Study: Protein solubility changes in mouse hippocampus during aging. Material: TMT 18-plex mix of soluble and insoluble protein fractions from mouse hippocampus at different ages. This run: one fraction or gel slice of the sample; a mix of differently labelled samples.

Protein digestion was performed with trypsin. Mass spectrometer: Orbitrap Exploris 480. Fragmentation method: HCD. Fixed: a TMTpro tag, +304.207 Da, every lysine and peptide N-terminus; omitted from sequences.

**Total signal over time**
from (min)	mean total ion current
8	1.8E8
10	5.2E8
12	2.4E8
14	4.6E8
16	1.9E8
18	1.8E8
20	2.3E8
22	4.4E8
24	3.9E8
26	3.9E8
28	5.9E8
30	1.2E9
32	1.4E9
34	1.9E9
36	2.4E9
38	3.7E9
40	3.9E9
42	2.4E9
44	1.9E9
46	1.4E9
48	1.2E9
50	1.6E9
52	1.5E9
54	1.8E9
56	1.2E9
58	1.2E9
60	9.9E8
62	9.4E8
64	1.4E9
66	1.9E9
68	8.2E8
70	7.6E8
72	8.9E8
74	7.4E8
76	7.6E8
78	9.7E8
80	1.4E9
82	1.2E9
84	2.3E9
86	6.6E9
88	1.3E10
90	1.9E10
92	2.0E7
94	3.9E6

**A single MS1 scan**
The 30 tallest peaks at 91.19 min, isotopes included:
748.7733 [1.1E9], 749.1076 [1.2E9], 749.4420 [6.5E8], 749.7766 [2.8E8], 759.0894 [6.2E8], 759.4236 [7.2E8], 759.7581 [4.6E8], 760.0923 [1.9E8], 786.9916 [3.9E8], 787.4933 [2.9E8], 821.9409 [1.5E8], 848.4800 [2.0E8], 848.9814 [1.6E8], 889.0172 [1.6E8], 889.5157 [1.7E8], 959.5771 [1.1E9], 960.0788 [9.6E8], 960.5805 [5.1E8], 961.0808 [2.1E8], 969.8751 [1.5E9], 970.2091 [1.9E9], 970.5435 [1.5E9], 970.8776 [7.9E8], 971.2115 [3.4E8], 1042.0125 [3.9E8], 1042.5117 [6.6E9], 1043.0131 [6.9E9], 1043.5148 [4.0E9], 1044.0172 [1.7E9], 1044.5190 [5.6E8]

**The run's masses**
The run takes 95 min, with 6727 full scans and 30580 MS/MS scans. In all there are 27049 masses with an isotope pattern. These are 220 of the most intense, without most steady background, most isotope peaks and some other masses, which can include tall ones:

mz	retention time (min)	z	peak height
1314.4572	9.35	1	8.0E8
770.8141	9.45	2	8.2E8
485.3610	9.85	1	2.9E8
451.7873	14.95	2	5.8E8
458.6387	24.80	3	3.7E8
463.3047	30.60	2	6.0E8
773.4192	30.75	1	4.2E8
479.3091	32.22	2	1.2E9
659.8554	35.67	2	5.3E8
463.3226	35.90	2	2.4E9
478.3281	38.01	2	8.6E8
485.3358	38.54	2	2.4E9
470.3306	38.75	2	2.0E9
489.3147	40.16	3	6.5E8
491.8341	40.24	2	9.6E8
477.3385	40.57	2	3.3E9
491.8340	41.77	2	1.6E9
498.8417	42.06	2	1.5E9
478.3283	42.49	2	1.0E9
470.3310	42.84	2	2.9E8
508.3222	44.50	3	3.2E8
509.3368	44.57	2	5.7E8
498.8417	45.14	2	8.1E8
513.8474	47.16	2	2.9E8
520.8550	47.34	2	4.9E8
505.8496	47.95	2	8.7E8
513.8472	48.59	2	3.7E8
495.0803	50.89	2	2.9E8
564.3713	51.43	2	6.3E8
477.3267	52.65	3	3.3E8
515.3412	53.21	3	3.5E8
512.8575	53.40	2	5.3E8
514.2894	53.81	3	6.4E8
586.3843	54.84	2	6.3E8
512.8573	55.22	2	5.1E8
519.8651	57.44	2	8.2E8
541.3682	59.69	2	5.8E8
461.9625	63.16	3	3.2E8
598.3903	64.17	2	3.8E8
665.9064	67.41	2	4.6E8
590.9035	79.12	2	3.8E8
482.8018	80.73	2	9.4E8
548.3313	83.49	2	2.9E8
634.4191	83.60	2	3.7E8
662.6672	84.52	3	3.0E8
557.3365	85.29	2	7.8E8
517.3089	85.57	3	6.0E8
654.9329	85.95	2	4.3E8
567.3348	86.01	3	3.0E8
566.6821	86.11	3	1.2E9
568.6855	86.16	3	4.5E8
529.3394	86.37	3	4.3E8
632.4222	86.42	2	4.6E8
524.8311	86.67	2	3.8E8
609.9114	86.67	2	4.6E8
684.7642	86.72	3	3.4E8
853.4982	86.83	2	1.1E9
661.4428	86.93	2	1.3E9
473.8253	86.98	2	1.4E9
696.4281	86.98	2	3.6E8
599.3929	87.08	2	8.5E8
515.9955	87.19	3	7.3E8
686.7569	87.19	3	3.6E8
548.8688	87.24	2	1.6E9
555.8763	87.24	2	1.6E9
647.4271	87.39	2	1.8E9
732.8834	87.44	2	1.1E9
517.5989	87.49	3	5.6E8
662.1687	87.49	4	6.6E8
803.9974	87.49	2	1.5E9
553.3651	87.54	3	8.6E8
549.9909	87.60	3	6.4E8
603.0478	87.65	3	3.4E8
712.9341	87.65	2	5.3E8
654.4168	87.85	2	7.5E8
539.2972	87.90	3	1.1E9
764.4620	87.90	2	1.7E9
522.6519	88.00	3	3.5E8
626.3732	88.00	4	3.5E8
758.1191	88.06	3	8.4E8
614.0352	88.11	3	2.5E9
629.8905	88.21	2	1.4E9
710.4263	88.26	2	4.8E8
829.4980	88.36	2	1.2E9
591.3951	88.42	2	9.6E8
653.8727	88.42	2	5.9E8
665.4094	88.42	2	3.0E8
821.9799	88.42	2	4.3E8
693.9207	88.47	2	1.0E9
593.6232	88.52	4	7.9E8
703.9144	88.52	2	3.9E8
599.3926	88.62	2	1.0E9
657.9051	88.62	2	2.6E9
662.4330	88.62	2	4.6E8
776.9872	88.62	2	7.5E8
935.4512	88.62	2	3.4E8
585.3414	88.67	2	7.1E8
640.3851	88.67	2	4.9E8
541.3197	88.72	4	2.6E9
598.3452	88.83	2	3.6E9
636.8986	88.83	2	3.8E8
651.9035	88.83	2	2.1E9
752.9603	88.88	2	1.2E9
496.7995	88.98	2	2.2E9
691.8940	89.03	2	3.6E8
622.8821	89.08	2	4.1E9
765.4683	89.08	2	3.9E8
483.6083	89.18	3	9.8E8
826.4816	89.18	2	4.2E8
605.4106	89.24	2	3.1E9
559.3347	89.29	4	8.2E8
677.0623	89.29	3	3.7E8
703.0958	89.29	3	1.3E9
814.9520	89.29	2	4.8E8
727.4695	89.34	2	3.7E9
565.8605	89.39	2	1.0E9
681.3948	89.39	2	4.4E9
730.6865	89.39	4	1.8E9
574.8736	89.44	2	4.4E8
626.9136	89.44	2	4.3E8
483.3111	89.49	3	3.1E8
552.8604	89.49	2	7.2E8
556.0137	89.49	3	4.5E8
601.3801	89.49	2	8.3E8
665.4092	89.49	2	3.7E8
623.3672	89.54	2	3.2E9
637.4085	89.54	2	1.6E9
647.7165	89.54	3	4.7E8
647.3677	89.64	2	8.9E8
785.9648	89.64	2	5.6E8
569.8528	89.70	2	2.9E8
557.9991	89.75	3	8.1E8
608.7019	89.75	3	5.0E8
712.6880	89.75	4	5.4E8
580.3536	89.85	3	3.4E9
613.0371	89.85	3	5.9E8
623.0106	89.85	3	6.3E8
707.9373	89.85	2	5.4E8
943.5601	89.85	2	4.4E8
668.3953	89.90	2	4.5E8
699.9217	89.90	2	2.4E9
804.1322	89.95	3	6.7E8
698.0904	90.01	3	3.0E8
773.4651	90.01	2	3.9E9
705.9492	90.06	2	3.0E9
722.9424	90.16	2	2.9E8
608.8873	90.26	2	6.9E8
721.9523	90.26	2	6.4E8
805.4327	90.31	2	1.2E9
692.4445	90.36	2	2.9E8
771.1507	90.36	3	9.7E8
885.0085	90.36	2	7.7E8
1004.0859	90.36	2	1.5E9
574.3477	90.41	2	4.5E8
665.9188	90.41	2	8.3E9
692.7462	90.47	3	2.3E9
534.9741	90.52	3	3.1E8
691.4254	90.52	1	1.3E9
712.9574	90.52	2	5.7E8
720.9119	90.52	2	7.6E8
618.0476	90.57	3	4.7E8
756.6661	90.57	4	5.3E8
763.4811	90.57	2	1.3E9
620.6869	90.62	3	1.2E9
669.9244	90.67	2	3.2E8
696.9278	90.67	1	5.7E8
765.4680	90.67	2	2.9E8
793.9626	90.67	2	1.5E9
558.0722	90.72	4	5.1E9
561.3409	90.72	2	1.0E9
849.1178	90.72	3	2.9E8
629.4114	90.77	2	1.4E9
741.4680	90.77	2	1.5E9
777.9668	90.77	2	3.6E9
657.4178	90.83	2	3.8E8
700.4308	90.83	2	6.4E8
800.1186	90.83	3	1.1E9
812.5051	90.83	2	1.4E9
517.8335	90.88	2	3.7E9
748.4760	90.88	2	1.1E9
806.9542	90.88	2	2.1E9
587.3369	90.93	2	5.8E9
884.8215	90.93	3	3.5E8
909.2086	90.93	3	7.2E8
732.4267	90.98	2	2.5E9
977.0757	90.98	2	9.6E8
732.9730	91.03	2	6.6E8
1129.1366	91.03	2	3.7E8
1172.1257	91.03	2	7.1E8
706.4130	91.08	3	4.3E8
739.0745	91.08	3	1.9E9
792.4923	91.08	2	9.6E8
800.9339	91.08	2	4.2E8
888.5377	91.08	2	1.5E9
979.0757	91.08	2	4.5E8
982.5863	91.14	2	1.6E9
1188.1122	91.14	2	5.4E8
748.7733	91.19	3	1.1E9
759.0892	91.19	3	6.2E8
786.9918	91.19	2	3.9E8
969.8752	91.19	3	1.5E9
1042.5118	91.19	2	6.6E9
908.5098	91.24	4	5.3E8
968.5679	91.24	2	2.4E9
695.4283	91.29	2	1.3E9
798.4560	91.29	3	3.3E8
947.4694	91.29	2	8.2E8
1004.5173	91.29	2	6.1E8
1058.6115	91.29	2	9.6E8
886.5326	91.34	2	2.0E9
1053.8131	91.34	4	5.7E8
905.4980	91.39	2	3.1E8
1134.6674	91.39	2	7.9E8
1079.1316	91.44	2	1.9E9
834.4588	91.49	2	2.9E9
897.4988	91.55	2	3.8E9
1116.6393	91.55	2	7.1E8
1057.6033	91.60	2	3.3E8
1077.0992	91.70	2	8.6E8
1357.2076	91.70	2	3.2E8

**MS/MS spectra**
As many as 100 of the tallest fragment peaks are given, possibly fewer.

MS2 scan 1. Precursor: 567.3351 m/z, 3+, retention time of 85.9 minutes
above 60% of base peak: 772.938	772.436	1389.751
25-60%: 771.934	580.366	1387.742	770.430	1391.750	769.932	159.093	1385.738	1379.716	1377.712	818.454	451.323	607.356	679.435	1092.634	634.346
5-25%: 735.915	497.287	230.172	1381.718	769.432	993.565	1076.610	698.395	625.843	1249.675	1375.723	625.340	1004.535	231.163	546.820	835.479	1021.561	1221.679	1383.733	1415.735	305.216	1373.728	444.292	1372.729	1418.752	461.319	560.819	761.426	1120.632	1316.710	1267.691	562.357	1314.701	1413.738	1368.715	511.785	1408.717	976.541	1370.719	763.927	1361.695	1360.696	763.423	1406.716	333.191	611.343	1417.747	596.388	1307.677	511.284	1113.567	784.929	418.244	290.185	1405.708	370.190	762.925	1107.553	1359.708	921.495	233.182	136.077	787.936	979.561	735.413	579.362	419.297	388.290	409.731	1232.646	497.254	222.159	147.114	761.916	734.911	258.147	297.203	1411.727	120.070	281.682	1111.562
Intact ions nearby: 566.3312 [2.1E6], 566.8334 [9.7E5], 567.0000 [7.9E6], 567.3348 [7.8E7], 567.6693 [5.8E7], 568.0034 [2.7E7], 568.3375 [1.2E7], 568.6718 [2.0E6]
Proposed sequence: RYPGGWVEK (confidence 99%)
Protein: Sodium/potassium-transporting ATPase subunit alpha-2 (Atp1a2, Q6PIE5)
Peak assignments: 136.08 imm(Y); 159.09 imm(W); 231.16 b1 2+; 281.68 y2-H2O 2+; 305.22 tag ion; 409.73 b5-NH3 2+; 418.24 b5 2+; 451.32 y1; 461.32 b1; 497.25 internal PGGWV; 511.28 b6 2+; 511.79 b6 2+ isotope; 560.82 b7 2+; 562.36 y2-H2O; 580.37 y2; 596.39 a2; 607.36 b2-NH3; 611.34 y8-H2O 2+; 625.34 b8 2+; 625.84 b8 2+ isotope; 679.44 y3; 761.43 b4-NH3; 818.45 b5-NH3; 835.48 b5; 979.56 y6; 993.57 a6; 1004.54 b6-NH3; 1021.56 b6; 1076.61 y7; 1092.63 a7; 1120.63 b7; 1221.68 a8; 1232.65 b8-NH3; 1249.68 b8

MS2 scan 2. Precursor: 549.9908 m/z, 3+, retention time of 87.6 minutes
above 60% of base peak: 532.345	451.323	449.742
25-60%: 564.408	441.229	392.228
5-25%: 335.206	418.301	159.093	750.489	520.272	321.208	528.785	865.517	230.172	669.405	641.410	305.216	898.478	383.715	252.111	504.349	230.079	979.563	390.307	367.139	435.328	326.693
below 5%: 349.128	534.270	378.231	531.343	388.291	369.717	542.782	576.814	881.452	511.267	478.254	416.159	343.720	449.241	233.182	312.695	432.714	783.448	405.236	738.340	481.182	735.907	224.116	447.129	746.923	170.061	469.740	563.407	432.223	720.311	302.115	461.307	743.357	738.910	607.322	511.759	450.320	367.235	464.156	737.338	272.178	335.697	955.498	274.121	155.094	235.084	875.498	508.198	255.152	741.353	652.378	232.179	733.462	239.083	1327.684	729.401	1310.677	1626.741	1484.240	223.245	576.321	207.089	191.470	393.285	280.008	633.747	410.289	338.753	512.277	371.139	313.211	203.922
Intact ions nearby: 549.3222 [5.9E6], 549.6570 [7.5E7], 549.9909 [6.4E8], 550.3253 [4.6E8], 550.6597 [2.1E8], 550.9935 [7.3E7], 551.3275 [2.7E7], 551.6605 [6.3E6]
Proposed sequence: LNHNDWIK (confidence 99%)
Protein: V-type proton ATPase subunit C 1 (Atp6v1c1, Q9Z1G3)
Peak assignments: 159.09 imm(W); 224.12 internal NH-CO; 230.08 internal ND; 252.11 internal NH; 274.12 internal DW-CO; 302.12 internal DW; 305.22 tag ion; 326.69 b3-NH3 2+; 335.21 b3 2+; 367.14 internal HND; 367.24 y3-NH3 2+; 383.72 b4-NH3 2+; 390.31 a1; 392.23 b4 2+; 416.16 internal NDW; 418.30 b1; 441.23 b5-NH3 2+; 449.74 b5 2+; 451.32 y1; 481.18 internal NHND; 504.35 a2; 532.35 b2; 534.27 b6-NH3 2+; 542.78 b6 2+; 564.41 y2; 607.32 y7-NH3 2+; 641.41 a3; 652.38 b3-NH3; 669.41 b3; 733.46 y3-NH3; 750.49 y3; 783.45 b4; 865.52 y4; 881.45 b5-NH3; 898.48 b5; 979.56 y5

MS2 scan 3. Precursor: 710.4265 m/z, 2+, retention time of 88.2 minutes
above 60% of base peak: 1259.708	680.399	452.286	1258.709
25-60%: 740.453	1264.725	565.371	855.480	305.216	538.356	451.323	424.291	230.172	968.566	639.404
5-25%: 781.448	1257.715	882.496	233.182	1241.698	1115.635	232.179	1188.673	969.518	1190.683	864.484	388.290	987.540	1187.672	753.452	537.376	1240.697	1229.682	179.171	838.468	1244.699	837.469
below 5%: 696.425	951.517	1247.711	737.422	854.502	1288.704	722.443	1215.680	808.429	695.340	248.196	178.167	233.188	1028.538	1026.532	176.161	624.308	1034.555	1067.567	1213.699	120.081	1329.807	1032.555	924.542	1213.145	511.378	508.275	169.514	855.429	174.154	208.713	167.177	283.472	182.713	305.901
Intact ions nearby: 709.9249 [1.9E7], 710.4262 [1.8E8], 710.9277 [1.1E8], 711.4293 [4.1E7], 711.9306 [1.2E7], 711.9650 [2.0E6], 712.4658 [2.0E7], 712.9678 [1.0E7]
Proposed sequence: FIDTTSK (confidence 99%)
Protein: Large ribosomal subunit protein uL3 (Rpl3, P27659) (or a close relative)
Peak assignments: 120.08 imm(F); 305.22 tag ion; 424.29 a1; 451.32 y1; 452.29 b1; 537.38 a2; 538.36 y2; 565.37 b2; 639.40 y3; 680.40 b3; 722.44 y4-H2O; 740.45 y4; 753.45 a4; 781.45 b4; 837.47 y5-H2O; 854.50 a5; 855.48 y5; 864.48 b5-H2O; 882.50 b5; 951.52 b6-H2O; 968.57 y6

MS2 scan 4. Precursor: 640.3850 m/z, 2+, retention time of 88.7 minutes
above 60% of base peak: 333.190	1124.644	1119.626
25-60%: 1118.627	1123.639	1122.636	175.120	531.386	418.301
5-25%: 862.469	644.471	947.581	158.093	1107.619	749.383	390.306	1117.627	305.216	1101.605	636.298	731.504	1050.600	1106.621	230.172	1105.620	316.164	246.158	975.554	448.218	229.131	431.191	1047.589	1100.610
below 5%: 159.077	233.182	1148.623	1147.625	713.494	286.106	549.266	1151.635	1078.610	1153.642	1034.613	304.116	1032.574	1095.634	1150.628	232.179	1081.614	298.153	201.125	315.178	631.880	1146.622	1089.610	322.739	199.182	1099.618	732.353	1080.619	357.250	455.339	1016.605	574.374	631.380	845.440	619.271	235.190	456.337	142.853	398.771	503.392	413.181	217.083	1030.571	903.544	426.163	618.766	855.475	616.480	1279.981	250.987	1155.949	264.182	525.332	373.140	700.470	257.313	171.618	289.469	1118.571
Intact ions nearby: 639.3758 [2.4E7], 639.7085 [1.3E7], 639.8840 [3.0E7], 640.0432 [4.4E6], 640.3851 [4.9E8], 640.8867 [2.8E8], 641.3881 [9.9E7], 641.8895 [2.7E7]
Proposed sequence: LLLSTDSAR (confidence 99%)
Protein: Amino acid transporter heavy chain SLC3A2 (Slc3a2, P10852)
Peak assignments: 158.09 y1-NH3; 159.08 internal SA; 175.12 y1; 201.13 internal LS; 217.08 internal TD; 229.13 y2-NH3; 246.16 y2; 286.11 internal STD-H2O; 304.12 internal STD; 305.22 tag ion; 315.18 y3-H2O; 316.16 y3-NH3; 333.19 y3; 390.31 a1; 418.30 b1; 431.19 y4-NH3; 448.22 y4; 503.39 a2; 531.39 b2; 549.27 y5; 616.48 a3; 619.27 y6-NH3; 631.38 prec-H2O 2+; 631.88 prec-H2O 2+ isotope; 636.30 y6; 644.47 b3; 713.49 b4-H2O; 731.50 b4; 732.35 y7-NH3; 749.38 y7; 845.44 y8-NH3; 862.47 y8; 947.58 b6; 1016.61 b7-H2O; 1034.61 b7

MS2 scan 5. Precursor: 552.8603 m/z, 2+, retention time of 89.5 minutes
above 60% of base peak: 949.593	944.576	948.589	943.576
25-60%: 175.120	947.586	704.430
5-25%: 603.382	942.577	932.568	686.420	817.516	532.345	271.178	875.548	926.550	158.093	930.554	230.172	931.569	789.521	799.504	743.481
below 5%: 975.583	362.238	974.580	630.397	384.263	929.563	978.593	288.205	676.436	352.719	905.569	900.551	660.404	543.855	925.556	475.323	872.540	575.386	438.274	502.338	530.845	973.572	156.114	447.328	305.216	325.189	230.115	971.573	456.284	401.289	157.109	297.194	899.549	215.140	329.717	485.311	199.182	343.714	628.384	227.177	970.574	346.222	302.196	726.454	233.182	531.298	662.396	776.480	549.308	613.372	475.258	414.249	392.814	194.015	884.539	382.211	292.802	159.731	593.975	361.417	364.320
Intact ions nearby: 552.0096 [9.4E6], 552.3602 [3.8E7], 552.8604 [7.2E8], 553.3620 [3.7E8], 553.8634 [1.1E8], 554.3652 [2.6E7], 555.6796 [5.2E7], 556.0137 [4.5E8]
Proposed sequence: GLGATLLR (confidence 99%)
Protein: Mitochondrial glutamate carrier 1 (Slc25a22, Q9D6M3) (or a close relative)
Peak assignments: 157.11 y1-H2O; 158.09 y1-NH3; 175.12 y1; 230.12 internal GAT; 271.18 y2-NH3; 288.21 y2; 305.22 tag ion; 362.24 b1; 384.26 y3-NH3; 401.29 y3; 447.33 a2; 475.32 b2; 485.31 y4-NH3; 502.34 y4; 532.35 b3; 543.86 prec-H2O 2+; 575.39 a4; 603.38 b4; 613.37 y6-NH3; 630.40 y6; 676.44 a5; 686.42 b5-H2O; 704.43 b5; 726.45 y7-NH3; 743.48 y7; 789.52 a6; 799.50 b6-H2O; 817.52 b6

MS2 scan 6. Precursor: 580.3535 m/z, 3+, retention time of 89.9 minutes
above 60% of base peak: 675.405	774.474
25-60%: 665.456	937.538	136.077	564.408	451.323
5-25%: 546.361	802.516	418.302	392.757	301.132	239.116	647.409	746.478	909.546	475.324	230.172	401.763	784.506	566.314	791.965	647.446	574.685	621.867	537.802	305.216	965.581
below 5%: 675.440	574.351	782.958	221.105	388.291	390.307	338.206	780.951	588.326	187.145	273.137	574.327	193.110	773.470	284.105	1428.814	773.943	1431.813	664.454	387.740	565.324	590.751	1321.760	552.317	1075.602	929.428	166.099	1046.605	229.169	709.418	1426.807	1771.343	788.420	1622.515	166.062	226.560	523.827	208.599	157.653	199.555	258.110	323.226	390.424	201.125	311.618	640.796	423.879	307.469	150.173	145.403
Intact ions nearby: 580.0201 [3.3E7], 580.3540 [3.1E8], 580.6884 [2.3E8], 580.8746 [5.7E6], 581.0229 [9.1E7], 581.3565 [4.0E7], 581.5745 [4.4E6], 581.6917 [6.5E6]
Proposed sequence: LGAEVYHTLK (confidence 99%)
Protein: Gamma-enolase (Eno2, P17183)
Peak assignments: 136.08 imm(Y); 221.11 internal HT-H2O; 239.12 internal HT; 258.11 internal GAE; 273.14 internal YH-CO; 301.13 internal YH; 305.22 tag ion; 390.31 a1; 392.76 y4-H2O 2+; 401.76 y4 2+; 418.30 b1; 451.32 y1; 475.32 b2; 523.83 y6-H2O 2+; 537.80 b7 2+; 546.36 b3; 564.41 y2; 574.35 prec-H2O 3+; 574.69 prec-H2O 3+ isotope; 588.33 b8 2+; 647.41 a4; 647.45 y3-H2O; 665.46 y3; 675.41 b4; 746.48 a5; 774.47 b5; 784.51 y4-H2O; 802.52 y4; 909.55 a6; 937.54 b6; 965.58 y5; 1321.76 y9

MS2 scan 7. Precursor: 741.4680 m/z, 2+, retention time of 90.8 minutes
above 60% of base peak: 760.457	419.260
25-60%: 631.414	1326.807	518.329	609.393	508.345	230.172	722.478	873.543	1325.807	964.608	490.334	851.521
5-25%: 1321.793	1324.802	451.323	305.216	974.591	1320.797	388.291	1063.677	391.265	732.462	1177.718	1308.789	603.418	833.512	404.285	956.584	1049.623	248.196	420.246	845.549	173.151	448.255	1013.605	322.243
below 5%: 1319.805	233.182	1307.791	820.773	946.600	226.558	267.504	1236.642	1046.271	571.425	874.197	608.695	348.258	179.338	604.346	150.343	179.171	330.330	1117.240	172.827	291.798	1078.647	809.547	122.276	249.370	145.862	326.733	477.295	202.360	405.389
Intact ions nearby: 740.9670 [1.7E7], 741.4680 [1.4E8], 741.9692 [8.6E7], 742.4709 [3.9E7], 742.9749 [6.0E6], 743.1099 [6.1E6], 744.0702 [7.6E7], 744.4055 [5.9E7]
Proposed sequence: NVLELTGK (confidence 99%)
Protein: Glutamine amidotransferase-like class 1 domain-containing protein 3, mitochondrial (Gatd3, Q9D172)
Peak assignments: 305.22 tag ion; 391.27 a1; 419.26 b1; 451.32 y1; 490.33 a2; 508.35 y2; 518.33 b2; 603.42 a3; 609.39 y3; 631.41 b3; 722.48 y4; 732.46 prec-H2O 2+; 760.46 b4; 833.51 y5-H2O; 845.55 a5; 851.52 y5; 873.54 b5; 946.60 y6-H2O; 956.58 b6-H2O; 964.61 y6; 974.59 b6; 1013.61 b7-H2O; 1063.68 y7

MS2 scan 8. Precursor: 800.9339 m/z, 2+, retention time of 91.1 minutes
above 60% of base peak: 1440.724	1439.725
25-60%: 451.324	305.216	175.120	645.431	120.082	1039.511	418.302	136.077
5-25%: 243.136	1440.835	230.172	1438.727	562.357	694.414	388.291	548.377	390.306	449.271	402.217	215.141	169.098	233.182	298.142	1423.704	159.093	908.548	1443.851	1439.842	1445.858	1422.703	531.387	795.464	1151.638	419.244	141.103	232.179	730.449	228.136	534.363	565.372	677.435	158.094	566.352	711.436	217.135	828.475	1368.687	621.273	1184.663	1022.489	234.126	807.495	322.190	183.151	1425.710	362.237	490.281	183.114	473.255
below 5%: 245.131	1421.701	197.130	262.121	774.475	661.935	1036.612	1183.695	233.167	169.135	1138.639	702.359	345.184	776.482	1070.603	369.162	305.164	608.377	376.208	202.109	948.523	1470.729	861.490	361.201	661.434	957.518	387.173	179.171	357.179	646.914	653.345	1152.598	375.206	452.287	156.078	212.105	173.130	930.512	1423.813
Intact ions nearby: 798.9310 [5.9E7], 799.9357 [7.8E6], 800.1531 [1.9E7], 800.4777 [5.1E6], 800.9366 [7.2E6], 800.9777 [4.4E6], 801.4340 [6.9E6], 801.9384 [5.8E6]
Proposed sequence: GSIPAMSYAPFR (confidence 99%)
Protein: Ras/Rap GTPase-activating protein SynGAP (Syngap1, F6SEU4)
Peak assignments: 120.08 imm(F); 136.08 imm(Y); 158.09 y1-NH3; 175.12 y1; 305.16 y2-NH3; 305.22 tag ion; 322.19 y2; 362.24 b1; 387.17 internal PAMS; 402.22 y3-NH3; 419.24 y3; 449.27 b2; 473.26 y4-NH3; 490.28 y4; 534.36 a3; 562.36 b3; 621.27 internal PAMSYA; 653.35 y5; 730.45 b5; 861.49 b6; 930.51 b7-H2O; 948.52 b7; 1022.49 y9-NH3; 1039.51 y9; 1152.60 y10

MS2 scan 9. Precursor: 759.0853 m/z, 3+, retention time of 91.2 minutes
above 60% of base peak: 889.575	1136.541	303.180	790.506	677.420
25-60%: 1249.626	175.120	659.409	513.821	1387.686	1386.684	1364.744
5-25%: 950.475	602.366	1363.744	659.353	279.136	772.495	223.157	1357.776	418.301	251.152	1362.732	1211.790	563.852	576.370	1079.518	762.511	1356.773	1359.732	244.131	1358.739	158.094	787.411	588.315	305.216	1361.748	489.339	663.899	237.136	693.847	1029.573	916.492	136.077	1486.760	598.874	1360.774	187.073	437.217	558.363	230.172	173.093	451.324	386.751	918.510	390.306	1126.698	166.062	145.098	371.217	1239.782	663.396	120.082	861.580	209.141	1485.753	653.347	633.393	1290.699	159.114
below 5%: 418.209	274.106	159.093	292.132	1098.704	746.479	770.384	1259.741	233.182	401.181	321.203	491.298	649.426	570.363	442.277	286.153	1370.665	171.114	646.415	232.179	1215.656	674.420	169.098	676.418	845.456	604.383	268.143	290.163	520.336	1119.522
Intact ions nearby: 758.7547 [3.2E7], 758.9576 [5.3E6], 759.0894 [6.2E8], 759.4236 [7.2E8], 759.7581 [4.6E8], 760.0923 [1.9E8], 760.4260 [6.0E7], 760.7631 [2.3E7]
Proposed sequence: LASTLVHLGEYQAAVDGAR (confidence 90%)
Protein: Clathrin heavy chain 1 (Cltc, Q68FD5)
Peak assignments: 136.08 imm(Y); 158.09 y1-NH3; 171.11 internal LG; 175.12 y1; 187.07 internal GE; 209.14 internal VH-CO; 223.16 internal HL-CO; 237.14 internal VH; 251.15 internal HL; 286.15 y3-NH3; 292.13 internal YQ; 303.18 y3; 305.22 tag ion; 390.31 a1; 401.18 y4-NH3; 418.21 y4; 418.30 b1; 437.22 internal HLGE; 489.34 b2; 513.82 b7 2+; 558.36 b3-H2O; 570.36 b8 2+; 576.37 b3; 588.32 y6; 598.87 b9 2+; 649.43 a4; 659.35 y7; 659.41 b4-H2O; 663.40 b10 2+; 677.42 b4; 693.85 y13 2+; 762.51 a5; 770.38 y8-NH3; 772.50 b5-H2O; 787.41 y8; 790.51 b5; 861.58 a6; 889.58 b6; 950.48 y9; 1079.52 y10; 1119.52 y11-NH3; 1136.54 y11; 1249.63 y12; 1386.68 y13; 1387.69 y13 isotope; 1485.75 y14; 1486.76 y14 isotope

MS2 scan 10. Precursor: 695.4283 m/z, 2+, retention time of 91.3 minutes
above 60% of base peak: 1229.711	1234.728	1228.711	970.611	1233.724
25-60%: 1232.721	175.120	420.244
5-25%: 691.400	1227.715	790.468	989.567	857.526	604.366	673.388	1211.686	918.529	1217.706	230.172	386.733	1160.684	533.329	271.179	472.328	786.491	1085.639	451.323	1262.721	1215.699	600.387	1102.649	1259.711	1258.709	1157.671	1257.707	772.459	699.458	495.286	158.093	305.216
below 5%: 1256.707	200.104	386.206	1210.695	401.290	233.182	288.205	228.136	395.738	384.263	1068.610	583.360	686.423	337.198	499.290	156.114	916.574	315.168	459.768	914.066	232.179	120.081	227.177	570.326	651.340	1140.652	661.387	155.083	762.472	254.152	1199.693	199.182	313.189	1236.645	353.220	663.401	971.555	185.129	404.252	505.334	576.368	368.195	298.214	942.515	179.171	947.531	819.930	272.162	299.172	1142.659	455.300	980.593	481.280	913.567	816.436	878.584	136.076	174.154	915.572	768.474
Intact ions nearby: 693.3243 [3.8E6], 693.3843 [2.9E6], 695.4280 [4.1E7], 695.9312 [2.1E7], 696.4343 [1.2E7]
Proposed sequence: DLASVQALLR (confidence 99%)
Protein: Spectrin alpha chain, non-erythrocytic 1 (Sptan1, P16546)
Peak assignments: 158.09 y1-NH3; 175.12 y1; 254.15 internal LAS-H2O; 271.18 y2-NH3; 272.16 internal LAS; 288.21 y2; 298.21 internal ALL; 299.17 internal VQA; 305.22 tag ion; 313.19 internal QAL; 315.17 internal SVQ; 384.26 y3-NH3; 386.21 internal ASVQ; 401.29 y3; 420.24 b1; 455.30 y4-NH3; 472.33 y4; 505.33 a2; 533.33 b2; 576.37 a3; 583.36 y5-NH3; 600.39 y5; 604.37 b3; 663.40 a4; 673.39 b4-H2O; 686.42 prec-H2O 2+; 691.40 b4; 699.46 y6; 762.47 a5; 768.47 y7-H2O; 772.46 b5-H2O; 786.49 y7; 790.47 b5; 857.53 y8; 918.53 b6; 970.61 y9; 971.56 b7-H2O; 989.57 b7; 1102.65 b8

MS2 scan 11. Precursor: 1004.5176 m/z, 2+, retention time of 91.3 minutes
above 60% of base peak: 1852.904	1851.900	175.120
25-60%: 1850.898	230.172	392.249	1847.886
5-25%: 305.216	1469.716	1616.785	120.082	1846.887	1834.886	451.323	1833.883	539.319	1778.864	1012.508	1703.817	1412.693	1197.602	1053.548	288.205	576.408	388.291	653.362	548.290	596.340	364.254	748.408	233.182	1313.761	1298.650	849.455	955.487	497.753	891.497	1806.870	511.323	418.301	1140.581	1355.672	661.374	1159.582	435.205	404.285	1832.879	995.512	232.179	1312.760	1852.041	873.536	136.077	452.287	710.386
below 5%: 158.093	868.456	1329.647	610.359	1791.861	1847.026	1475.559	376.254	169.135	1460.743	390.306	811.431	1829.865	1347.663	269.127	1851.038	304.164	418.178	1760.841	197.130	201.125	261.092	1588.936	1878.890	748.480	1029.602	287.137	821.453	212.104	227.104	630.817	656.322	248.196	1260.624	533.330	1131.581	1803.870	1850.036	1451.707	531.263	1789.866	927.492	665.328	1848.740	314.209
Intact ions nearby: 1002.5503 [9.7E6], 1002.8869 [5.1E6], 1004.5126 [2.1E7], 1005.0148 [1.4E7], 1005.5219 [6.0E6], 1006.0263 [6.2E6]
Proposed sequence: SFGGGTGSGFTSLLMER (confidence 99%)
Protein: Tubulin alpha-1A chain (Tuba1a, P68369) (or a close relative)
Peak assignments: 120.08 imm(F); 158.09 y1-NH3; 175.12 y1; 287.14 y2-NH3; 304.16 y2; 305.22 tag ion; 314.21 internal SLL; 364.25 a1; 392.25 b1; 418.18 y3-NH3; 435.21 y3; 511.32 a2; 531.26 y4-NH3; 539.32 b2; 548.29 y4; 596.34 b3; 653.36 b4; 661.37 y5; 710.39 b5; 748.41 y6; 811.43 b6; 849.46 y7; 868.46 b7; 927.49 a8; 955.49 b8; 995.51 prec-H2O 2+; 1012.51 b9; 1053.55 y9; 1131.58 a10; 1140.58 y10; 1159.58 b10; 1197.60 y11; 1260.62 b11; 1298.65 y12; 1329.65 b12-H2O; 1347.66 b12; 1355.67 y13; 1412.69 y14; 1451.71 y15-H2O; 1460.74 b13; 1469.72 y15; 1616.79 y16

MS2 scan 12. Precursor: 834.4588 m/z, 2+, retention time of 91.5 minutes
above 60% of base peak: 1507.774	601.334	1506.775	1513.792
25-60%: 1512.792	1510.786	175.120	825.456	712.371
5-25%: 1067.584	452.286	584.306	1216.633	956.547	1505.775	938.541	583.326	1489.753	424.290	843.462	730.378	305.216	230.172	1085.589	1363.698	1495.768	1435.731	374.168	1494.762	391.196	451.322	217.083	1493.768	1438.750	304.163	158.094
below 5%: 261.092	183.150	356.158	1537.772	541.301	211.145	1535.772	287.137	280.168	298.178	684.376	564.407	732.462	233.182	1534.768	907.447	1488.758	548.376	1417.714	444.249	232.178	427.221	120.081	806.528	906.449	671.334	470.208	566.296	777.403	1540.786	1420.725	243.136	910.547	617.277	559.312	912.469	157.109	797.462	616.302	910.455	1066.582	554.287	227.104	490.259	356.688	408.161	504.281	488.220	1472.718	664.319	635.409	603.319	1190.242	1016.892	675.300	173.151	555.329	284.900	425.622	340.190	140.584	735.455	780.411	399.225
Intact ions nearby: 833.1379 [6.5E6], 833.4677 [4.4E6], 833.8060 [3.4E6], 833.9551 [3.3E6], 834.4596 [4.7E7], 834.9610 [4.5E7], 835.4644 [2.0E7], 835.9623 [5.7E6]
Proposed sequence: FMELLEPLSER (confidence 99%)
Protein: Spectrin beta chain, non-erythrocytic 1 (Sptbn1, Q62261)
Peak assignments: 120.08 imm(F); 157.11 y1-H2O; 158.09 y1-NH3; 175.12 y1; 183.15 internal PL-CO; 211.15 internal PL; 217.08 internal SE; 227.10 internal EP; 243.14 internal EL; 261.09 internal ME; 280.17 internal PLS-H2O; 287.14 y2-NH3; 298.18 internal PLS; 304.16 y2; 305.22 tag ion; 340.19 internal LEP; 356.69 y6-H2O 2+; 374.17 y3-NH3; 391.20 y3; 424.29 a1; 427.22 internal EPLS; 452.29 b1; 504.28 y4; 555.33 a2; 583.33 b2; 584.31 y5-NH3; 601.33 y5; 684.38 a3; 712.37 b3; 730.38 y6; 797.46 a4; 825.46 b4; 843.46 y7; 910.55 a5; 938.54 b5; 956.55 y8; 1067.58 b6; 1085.59 y9; 1216.63 y10

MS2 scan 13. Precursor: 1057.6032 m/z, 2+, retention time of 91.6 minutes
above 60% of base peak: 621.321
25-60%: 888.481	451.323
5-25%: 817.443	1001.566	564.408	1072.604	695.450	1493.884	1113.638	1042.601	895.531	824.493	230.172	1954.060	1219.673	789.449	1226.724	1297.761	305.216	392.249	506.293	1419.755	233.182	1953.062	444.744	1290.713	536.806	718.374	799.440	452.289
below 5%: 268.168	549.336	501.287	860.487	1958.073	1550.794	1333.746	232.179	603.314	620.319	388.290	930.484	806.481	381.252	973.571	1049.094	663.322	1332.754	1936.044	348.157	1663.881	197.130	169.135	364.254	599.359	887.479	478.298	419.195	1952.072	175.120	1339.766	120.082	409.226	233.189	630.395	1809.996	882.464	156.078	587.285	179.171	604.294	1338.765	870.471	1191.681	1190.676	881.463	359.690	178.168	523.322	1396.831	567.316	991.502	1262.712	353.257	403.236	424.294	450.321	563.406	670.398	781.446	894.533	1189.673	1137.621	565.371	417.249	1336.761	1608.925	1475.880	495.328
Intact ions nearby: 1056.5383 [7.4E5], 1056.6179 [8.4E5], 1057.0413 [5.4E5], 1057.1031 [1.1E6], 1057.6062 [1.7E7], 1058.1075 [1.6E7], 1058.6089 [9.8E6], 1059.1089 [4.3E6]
Proposed sequence: SNDPVALAFAEMLK (confidence 99%)
Protein: Tropomodulin-2 (Tmod2, Q9JKK7)
Peak assignments: 120.08 imm(F); 169.14 internal PV-CO; 197.13 internal PV; 268.17 internal PVA; 305.22 tag ion; 348.16 internal FAE; 364.25 a1; 381.25 internal PVAL; 392.25 b1; 403.24 internal ALAF; 419.20 internal AFAE; 451.32 y1; 452.29 internal PVALA; 478.30 a2; 506.29 b2; 564.41 y2; 599.36 internal PVALAF; 603.31 b3-H2O; 604.29 b3-NH3; 621.32 b3; 695.45 y3; 718.37 b4; 789.45 a5; 799.44 b5-H2O; 806.48 y4-H2O; 817.44 b5; 824.49 y4; 860.49 a6; 870.47 b6-H2O; 888.48 b6; 895.53 y5; 973.57 a7; 1001.57 b7; 1042.60 y6; 1049.09 prec-NH3 2+; 1072.60 b8; 1113.64 y7; 1191.68 a9; 1219.67 b9; 1226.72 y8; 1262.71 a10; 1290.71 b10; 1297.76 y9; 1396.83 y10; 1419.76 b11; 1475.88 y11-H2O; 1493.88 y11; 1550.79 b12; 1608.93 y12; 1663.88 b13

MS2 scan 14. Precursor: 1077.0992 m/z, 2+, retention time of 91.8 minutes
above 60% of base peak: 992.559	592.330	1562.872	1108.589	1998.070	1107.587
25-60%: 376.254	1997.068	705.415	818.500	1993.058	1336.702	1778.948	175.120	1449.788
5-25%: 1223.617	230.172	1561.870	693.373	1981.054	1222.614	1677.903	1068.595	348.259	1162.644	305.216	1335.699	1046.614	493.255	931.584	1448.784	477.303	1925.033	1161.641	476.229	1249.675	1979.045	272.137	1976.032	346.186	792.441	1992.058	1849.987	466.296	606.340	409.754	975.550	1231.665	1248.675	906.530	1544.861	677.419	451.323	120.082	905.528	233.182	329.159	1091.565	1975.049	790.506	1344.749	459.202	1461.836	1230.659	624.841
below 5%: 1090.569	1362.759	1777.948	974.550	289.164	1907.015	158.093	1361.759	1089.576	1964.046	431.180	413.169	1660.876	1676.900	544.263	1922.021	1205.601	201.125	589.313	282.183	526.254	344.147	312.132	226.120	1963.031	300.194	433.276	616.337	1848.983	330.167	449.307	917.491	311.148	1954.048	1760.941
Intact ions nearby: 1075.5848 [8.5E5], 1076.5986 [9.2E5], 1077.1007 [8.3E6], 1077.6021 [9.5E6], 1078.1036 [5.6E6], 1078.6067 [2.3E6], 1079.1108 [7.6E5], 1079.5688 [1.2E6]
Proposed sequence: ATDLLLDDSLVSLFGNR (confidence 99%)
Protein: Peroxiredoxin-5, mitochondrial (Prdx5, P99029)
Peak assignments: 120.08 imm(F); 158.09 y1-NH3; 175.12 y1; 201.13 internal SL; 272.14 y2-NH3; 282.18 internal SLV-H2O; 289.16 y2; 300.19 internal SLV; 305.22 tag ion; 329.16 y3-NH3; 330.17 internal TDL; 344.15 internal LDD; 346.19 y3; 348.26 a1; 376.25 b1; 431.18 internal LDDS; 449.31 a2; 476.23 y4-NH3; 477.30 b2; 493.26 y4; 589.31 y5-NH3; 592.33 b3; 606.34 y5; 677.42 a4; 693.37 y6; 705.42 b4; 790.51 a5; 792.44 y7; 818.50 b5; 905.53 y8; 906.53 y8 isotope; 931.58 b6; 974.55 y9-H2O; 992.56 y9; 1046.61 b7; 1068.60 prec-NH3 2+; 1089.58 y10-H2O; 1090.57 y10-NH3; 1091.57 y10-NH3 isotope; 1107.59 y10; 1108.59 y10 isotope; 1161.64 b8; 1162.64 b8 isotope; 1222.61 y11; 1223.62 y11 isotope; 1230.66 b9-H2O; 1231.67 b9-H2O isotope; 1248.68 b9; 1249.68 b9 isotope; 1335.70 y12; 1361.76 b10; 1362.76 b10 isotope; 1448.78 y13; 1561.87 y14; 1676.90 y15; 1777.95 y16

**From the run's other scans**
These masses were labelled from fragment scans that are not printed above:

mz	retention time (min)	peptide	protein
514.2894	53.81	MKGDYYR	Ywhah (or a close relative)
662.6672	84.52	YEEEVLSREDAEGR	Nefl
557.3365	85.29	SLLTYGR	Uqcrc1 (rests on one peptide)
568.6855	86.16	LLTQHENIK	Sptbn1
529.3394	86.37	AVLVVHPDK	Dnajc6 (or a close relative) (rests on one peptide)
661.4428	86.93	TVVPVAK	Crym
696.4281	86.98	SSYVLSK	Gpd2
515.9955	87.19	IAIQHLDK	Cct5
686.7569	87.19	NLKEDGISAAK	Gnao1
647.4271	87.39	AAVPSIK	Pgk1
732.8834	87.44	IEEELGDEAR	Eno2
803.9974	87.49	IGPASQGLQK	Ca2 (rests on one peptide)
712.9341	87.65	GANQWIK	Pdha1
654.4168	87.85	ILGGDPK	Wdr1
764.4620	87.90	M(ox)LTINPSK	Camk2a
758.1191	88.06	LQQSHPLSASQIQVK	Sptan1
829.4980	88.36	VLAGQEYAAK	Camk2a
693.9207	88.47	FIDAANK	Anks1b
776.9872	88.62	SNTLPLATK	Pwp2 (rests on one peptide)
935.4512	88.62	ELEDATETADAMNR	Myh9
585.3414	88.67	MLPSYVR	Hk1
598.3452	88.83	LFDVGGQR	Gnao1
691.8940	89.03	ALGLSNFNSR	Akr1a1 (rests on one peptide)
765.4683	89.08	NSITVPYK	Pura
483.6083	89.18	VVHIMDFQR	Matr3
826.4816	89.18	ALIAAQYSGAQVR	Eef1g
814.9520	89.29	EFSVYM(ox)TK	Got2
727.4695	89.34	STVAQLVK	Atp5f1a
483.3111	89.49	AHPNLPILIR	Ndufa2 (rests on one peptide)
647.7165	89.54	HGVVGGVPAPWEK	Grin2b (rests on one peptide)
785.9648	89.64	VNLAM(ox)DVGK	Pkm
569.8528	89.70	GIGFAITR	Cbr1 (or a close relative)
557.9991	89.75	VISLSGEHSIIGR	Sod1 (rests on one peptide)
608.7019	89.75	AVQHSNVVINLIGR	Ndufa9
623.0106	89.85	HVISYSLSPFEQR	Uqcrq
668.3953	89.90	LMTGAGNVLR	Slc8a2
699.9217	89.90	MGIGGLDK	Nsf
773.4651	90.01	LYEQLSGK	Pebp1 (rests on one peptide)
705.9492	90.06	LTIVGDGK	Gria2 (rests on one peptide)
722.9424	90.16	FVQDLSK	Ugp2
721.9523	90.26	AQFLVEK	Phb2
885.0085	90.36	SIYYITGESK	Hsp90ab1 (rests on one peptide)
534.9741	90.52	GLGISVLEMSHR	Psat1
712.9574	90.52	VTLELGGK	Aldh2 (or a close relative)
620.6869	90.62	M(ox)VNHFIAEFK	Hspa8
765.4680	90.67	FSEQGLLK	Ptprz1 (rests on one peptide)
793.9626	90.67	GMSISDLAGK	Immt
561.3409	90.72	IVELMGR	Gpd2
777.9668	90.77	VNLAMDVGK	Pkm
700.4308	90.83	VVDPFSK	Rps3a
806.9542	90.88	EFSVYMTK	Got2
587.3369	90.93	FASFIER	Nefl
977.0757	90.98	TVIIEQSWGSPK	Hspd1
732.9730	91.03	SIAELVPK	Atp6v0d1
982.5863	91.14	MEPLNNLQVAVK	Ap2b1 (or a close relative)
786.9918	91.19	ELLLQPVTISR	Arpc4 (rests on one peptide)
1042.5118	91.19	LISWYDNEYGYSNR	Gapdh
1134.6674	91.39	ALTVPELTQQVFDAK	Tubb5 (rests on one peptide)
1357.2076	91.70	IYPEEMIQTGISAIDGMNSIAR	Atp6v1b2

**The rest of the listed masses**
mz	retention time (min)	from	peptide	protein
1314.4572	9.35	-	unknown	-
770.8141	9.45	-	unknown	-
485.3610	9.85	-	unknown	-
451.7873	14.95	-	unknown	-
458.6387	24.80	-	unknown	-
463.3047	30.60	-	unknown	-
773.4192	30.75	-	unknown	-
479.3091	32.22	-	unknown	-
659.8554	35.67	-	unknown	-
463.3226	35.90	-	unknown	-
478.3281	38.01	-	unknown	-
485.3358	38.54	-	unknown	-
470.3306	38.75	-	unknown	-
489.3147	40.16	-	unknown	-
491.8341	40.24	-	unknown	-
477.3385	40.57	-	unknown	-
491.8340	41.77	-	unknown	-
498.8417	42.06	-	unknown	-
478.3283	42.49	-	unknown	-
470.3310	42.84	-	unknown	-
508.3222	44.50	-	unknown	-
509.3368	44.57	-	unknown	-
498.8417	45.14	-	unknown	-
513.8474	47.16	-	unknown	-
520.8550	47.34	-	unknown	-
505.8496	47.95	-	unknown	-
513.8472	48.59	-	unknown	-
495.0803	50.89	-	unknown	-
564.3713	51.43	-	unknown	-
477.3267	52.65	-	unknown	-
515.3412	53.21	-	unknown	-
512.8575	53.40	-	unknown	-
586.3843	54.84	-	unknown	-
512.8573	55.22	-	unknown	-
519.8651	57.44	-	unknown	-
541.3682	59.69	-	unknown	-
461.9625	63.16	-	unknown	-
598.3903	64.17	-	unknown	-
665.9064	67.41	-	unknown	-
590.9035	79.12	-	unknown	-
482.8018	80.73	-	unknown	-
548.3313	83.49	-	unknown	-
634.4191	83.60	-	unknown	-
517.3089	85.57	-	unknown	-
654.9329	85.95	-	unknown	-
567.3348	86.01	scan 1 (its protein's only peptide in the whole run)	RYPGGWVEK	Atp1a2 (rests on one peptide)
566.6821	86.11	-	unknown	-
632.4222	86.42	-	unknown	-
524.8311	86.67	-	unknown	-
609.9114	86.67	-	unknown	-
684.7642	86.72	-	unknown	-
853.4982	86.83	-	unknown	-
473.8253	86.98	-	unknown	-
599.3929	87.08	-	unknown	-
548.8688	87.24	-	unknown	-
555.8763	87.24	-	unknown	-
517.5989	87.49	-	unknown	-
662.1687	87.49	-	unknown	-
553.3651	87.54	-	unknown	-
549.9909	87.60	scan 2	LNHNDWIK	Atp6v1c1
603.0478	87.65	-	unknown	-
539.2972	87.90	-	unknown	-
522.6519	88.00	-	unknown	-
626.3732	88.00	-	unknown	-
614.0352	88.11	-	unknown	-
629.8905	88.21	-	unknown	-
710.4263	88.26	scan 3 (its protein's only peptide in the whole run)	FIDTTSK	Rpl3 (or a close relative) (rests on one peptide)
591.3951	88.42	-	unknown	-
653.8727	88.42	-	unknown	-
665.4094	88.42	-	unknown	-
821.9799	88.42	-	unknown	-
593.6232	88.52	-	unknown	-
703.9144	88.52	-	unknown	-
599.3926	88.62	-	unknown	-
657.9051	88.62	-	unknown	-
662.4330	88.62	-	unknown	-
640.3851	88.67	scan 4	LLLSTDSAR	Slc3a2
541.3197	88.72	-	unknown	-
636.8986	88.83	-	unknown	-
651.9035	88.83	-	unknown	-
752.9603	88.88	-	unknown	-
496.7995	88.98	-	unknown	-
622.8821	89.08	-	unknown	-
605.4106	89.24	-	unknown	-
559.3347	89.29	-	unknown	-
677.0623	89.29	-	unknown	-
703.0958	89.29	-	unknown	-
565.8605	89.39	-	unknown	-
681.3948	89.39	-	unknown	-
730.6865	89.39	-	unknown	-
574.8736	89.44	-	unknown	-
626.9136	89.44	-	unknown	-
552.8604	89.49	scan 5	GLGATLLR	Slc25a22 (or a close relative)
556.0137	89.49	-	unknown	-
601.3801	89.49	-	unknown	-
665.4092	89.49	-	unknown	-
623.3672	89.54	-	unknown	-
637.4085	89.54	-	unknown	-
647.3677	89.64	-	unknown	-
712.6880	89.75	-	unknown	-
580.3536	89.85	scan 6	LGAEVYHTLK	Eno2
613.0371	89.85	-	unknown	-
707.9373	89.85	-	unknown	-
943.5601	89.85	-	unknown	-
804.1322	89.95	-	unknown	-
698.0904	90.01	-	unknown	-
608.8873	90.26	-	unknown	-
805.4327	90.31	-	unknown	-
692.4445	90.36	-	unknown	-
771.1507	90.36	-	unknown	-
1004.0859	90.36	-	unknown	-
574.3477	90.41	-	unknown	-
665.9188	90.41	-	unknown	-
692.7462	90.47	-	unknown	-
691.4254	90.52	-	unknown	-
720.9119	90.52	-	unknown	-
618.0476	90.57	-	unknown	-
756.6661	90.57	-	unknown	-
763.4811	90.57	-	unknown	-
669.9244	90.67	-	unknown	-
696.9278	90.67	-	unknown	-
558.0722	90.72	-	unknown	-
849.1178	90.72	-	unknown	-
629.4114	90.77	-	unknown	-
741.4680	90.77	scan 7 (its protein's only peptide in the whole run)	NVLELTGK	Gatd3 (rests on one peptide)
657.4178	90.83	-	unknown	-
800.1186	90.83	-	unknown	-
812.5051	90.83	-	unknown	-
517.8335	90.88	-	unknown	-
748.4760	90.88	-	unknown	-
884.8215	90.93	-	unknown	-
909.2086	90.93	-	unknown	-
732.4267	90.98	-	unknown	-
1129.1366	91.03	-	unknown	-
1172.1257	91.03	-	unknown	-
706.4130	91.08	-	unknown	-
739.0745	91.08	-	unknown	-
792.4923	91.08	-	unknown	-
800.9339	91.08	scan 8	GSIPAMSYAPFR	Syngap1
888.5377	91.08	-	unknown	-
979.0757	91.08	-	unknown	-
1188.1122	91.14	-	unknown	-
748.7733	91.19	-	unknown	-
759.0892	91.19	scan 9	LASTLVHLGEYQAAVDGAR	Cltc
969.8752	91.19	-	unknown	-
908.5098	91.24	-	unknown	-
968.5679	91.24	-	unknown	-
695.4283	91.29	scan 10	DLASVQALLR	Sptan1
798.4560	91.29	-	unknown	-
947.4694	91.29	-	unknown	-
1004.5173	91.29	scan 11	SFGGGTGSGFTSLLMER	Tuba1a (or a close relative)
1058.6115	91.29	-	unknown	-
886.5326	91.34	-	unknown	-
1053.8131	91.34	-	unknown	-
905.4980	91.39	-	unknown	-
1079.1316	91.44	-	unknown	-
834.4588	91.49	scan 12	FMELLEPLSER	Sptbn1
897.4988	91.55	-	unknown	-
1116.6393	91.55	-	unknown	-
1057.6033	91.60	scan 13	SNDPVALAFAEMLK	Tmod2
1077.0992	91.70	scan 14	ATDLLLDDSLVSLFGNR	Prdx5

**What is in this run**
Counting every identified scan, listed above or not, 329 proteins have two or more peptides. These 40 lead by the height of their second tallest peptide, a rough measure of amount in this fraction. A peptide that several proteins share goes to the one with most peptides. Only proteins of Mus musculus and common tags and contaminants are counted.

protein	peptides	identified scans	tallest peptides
Calcium/calmodulin-dependent protein kinase type II subunit alpha (Camk2a, P11798)	5	11	1.7E9 1.2E9 4.0E7
Gamma-enolase (Eno2, P17183)	3	8	3.4E9 1.1E9 6.4E6
Spectrin alpha chain, non-erythrocytic 1 (Sptan1, P16546)	8	10	1.3E9 8.4E8 1.2E7
V-type proton ATPase subunit C 1 (Atp6v1c1, Q9Z1G3)	5	18	1.0E9 6.4E8 1.6E8
Spectrin beta chain, non-erythrocytic 1 (Sptbn1, Q62261)	9	21	2.9E9 4.5E8 3.0E8
MICOS complex subunit Mic60 (Immt, Q8CAQ8)	5	9	1.5E9 3.8E8 3.0E7
Glycerol-3-phosphate dehydrogenase, mitochondrial (Gpd2, Q64521)	3	15	1.0E9 3.6E8 1.7E7
Guanine nucleotide-binding protein G(o) subunit alpha (Gnao1, P18872)	2	3	3.6E9 3.6E8
Neurofilament light polypeptide (Nefl, P08551)	7	28	5.8E9 3.0E8 6.6E6
WD repeat-containing protein 1 (Wdr1, O88342)	3	3	7.5E8 2.2E8 1.7E6
Pyruvate kinase PKM (Pkm, P52480)	3	5	3.6E9 2.1E8 2.0E7
ATP synthase F(1) complex subunit alpha, mitochondrial (Atp5f1a, Q03265)	3	9	3.7E9 2.0E8 3.2E6
Glyceraldehyde-3-phosphate dehydrogenase (Gapdh, P16858)	3	4	6.6E9 2.0E8 7.1E7
V-type proton ATPase catalytic subunit A (Atp6v1a, P50516)	3	12	2.4E8 1.9E8 5.3E7
Pyruvate dehydrogenase E1 component subunit alpha, somatic form, mitochondrial (Pdha1, P35486)	3	6	5.3E8 1.7E8 5.3E6
Small ribosomal subunit protein eS1 (Rps3a, P97351)	2	3	6.4E8 1.7E8
Tropomodulin-2 (Tmod2, Q9JKK7)	3	6	3.3E8 1.2E8 5.6E5
Protein piccolo (Pclo, Q9QYX7)	6	22	1.4E8 1.1E8 9.2E7
Phosphoglycerate kinase 1 (Pgk1, P09411)	4	6	1.8E9 1.1E8 3.9E7
Drebrin (Dbn1, Q9QXS6)	3	23	2.7E8 1.0E8 4.3E7
Peroxiredoxin-5, mitochondrial (Prdx5, P99029)	2	3	8.6E8 1.0E8
V-type proton ATPase subunit d 1 (Atp6v0d1, P51863)	2	2	6.6E8 8.7E7
NADH dehydrogenase [ubiquinone] 1 alpha subcomplex subunit 9, mitochondrial (Ndufa9, Q9DC69)	4	8	5.0E8 8.6E7 9.2E6
Rap1 GTPase-GDP dissociation stimulator 1 (Rap1gds1, E9Q912)	3	3	8.5E7 8.2E7 9.2E6
Prohibitin-2 (Phb2, O35129)	3	10	6.4E8 7.9E7 2.2E7
Rho GTPase-activating protein 39 (Arhgap39, P59281)	4	5	1.1E8 7.9E7 3.8E7
Tyrosine--tRNA ligase, cytoplasmic (Yars1, Q91WQ3)	3	5	8.2E7 7.5E7 2.9E7
Glial fibrillary acidic protein (Gfap, P03995)	3	4	1.4E8 7.5E7 5.9E6
Homer protein homolog 2 (Homer2, Q9QWW1)	2	2	2.1E8 7.5E7
L-lactate dehydrogenase B chain (Ldhb, P16125)	2	10	1.4E8 7.4E7
T-complex protein 1 subunit epsilon (Cct5, P80316)	3	17	7.3E8 7.2E7 3.9E6
Protocadherin 1 (Pcdh1, F7BJK1)	3	6	1.2E8 7.1E7 9.9E6
Hepatocyte growth factor-regulated tyrosine kinase substrate (Hgs, Q99LI8)	3	3	1.2E8 7.1E7 4.5E6
Plectin (Plec, Q9QXS1)	12	31	2.1E8 7.0E7 5.8E7
Succinate--CoA ligase [ADP-forming] subunit beta, mitochondrial (Sucla2, Q9Z2I9)	2	3	1.6E8 6.7E7
Leucine-rich repeat-containing protein 7 (Lrrc7, Q80TE7)	4	6	8.1E7 6.6E7 1.7E7
SH3 and multiple ankyrin repeat domains protein 1 (Shank1, D3YZU1)	2	2	2.9E8 6.4E7
Reticulon-3 (Rtn3, Q9ES97)	3	5	1.0E8 6.3E7 2.9E7
Sodium/potassium-transporting ATPase subunit alpha-1 (Atp1a1, Q8VDN2)	3	11	1.4E8 6.0E7 0
Protein kinase C (Prkca, Q4VA93)	3	6	3.7E8 5.6E7 2.8E7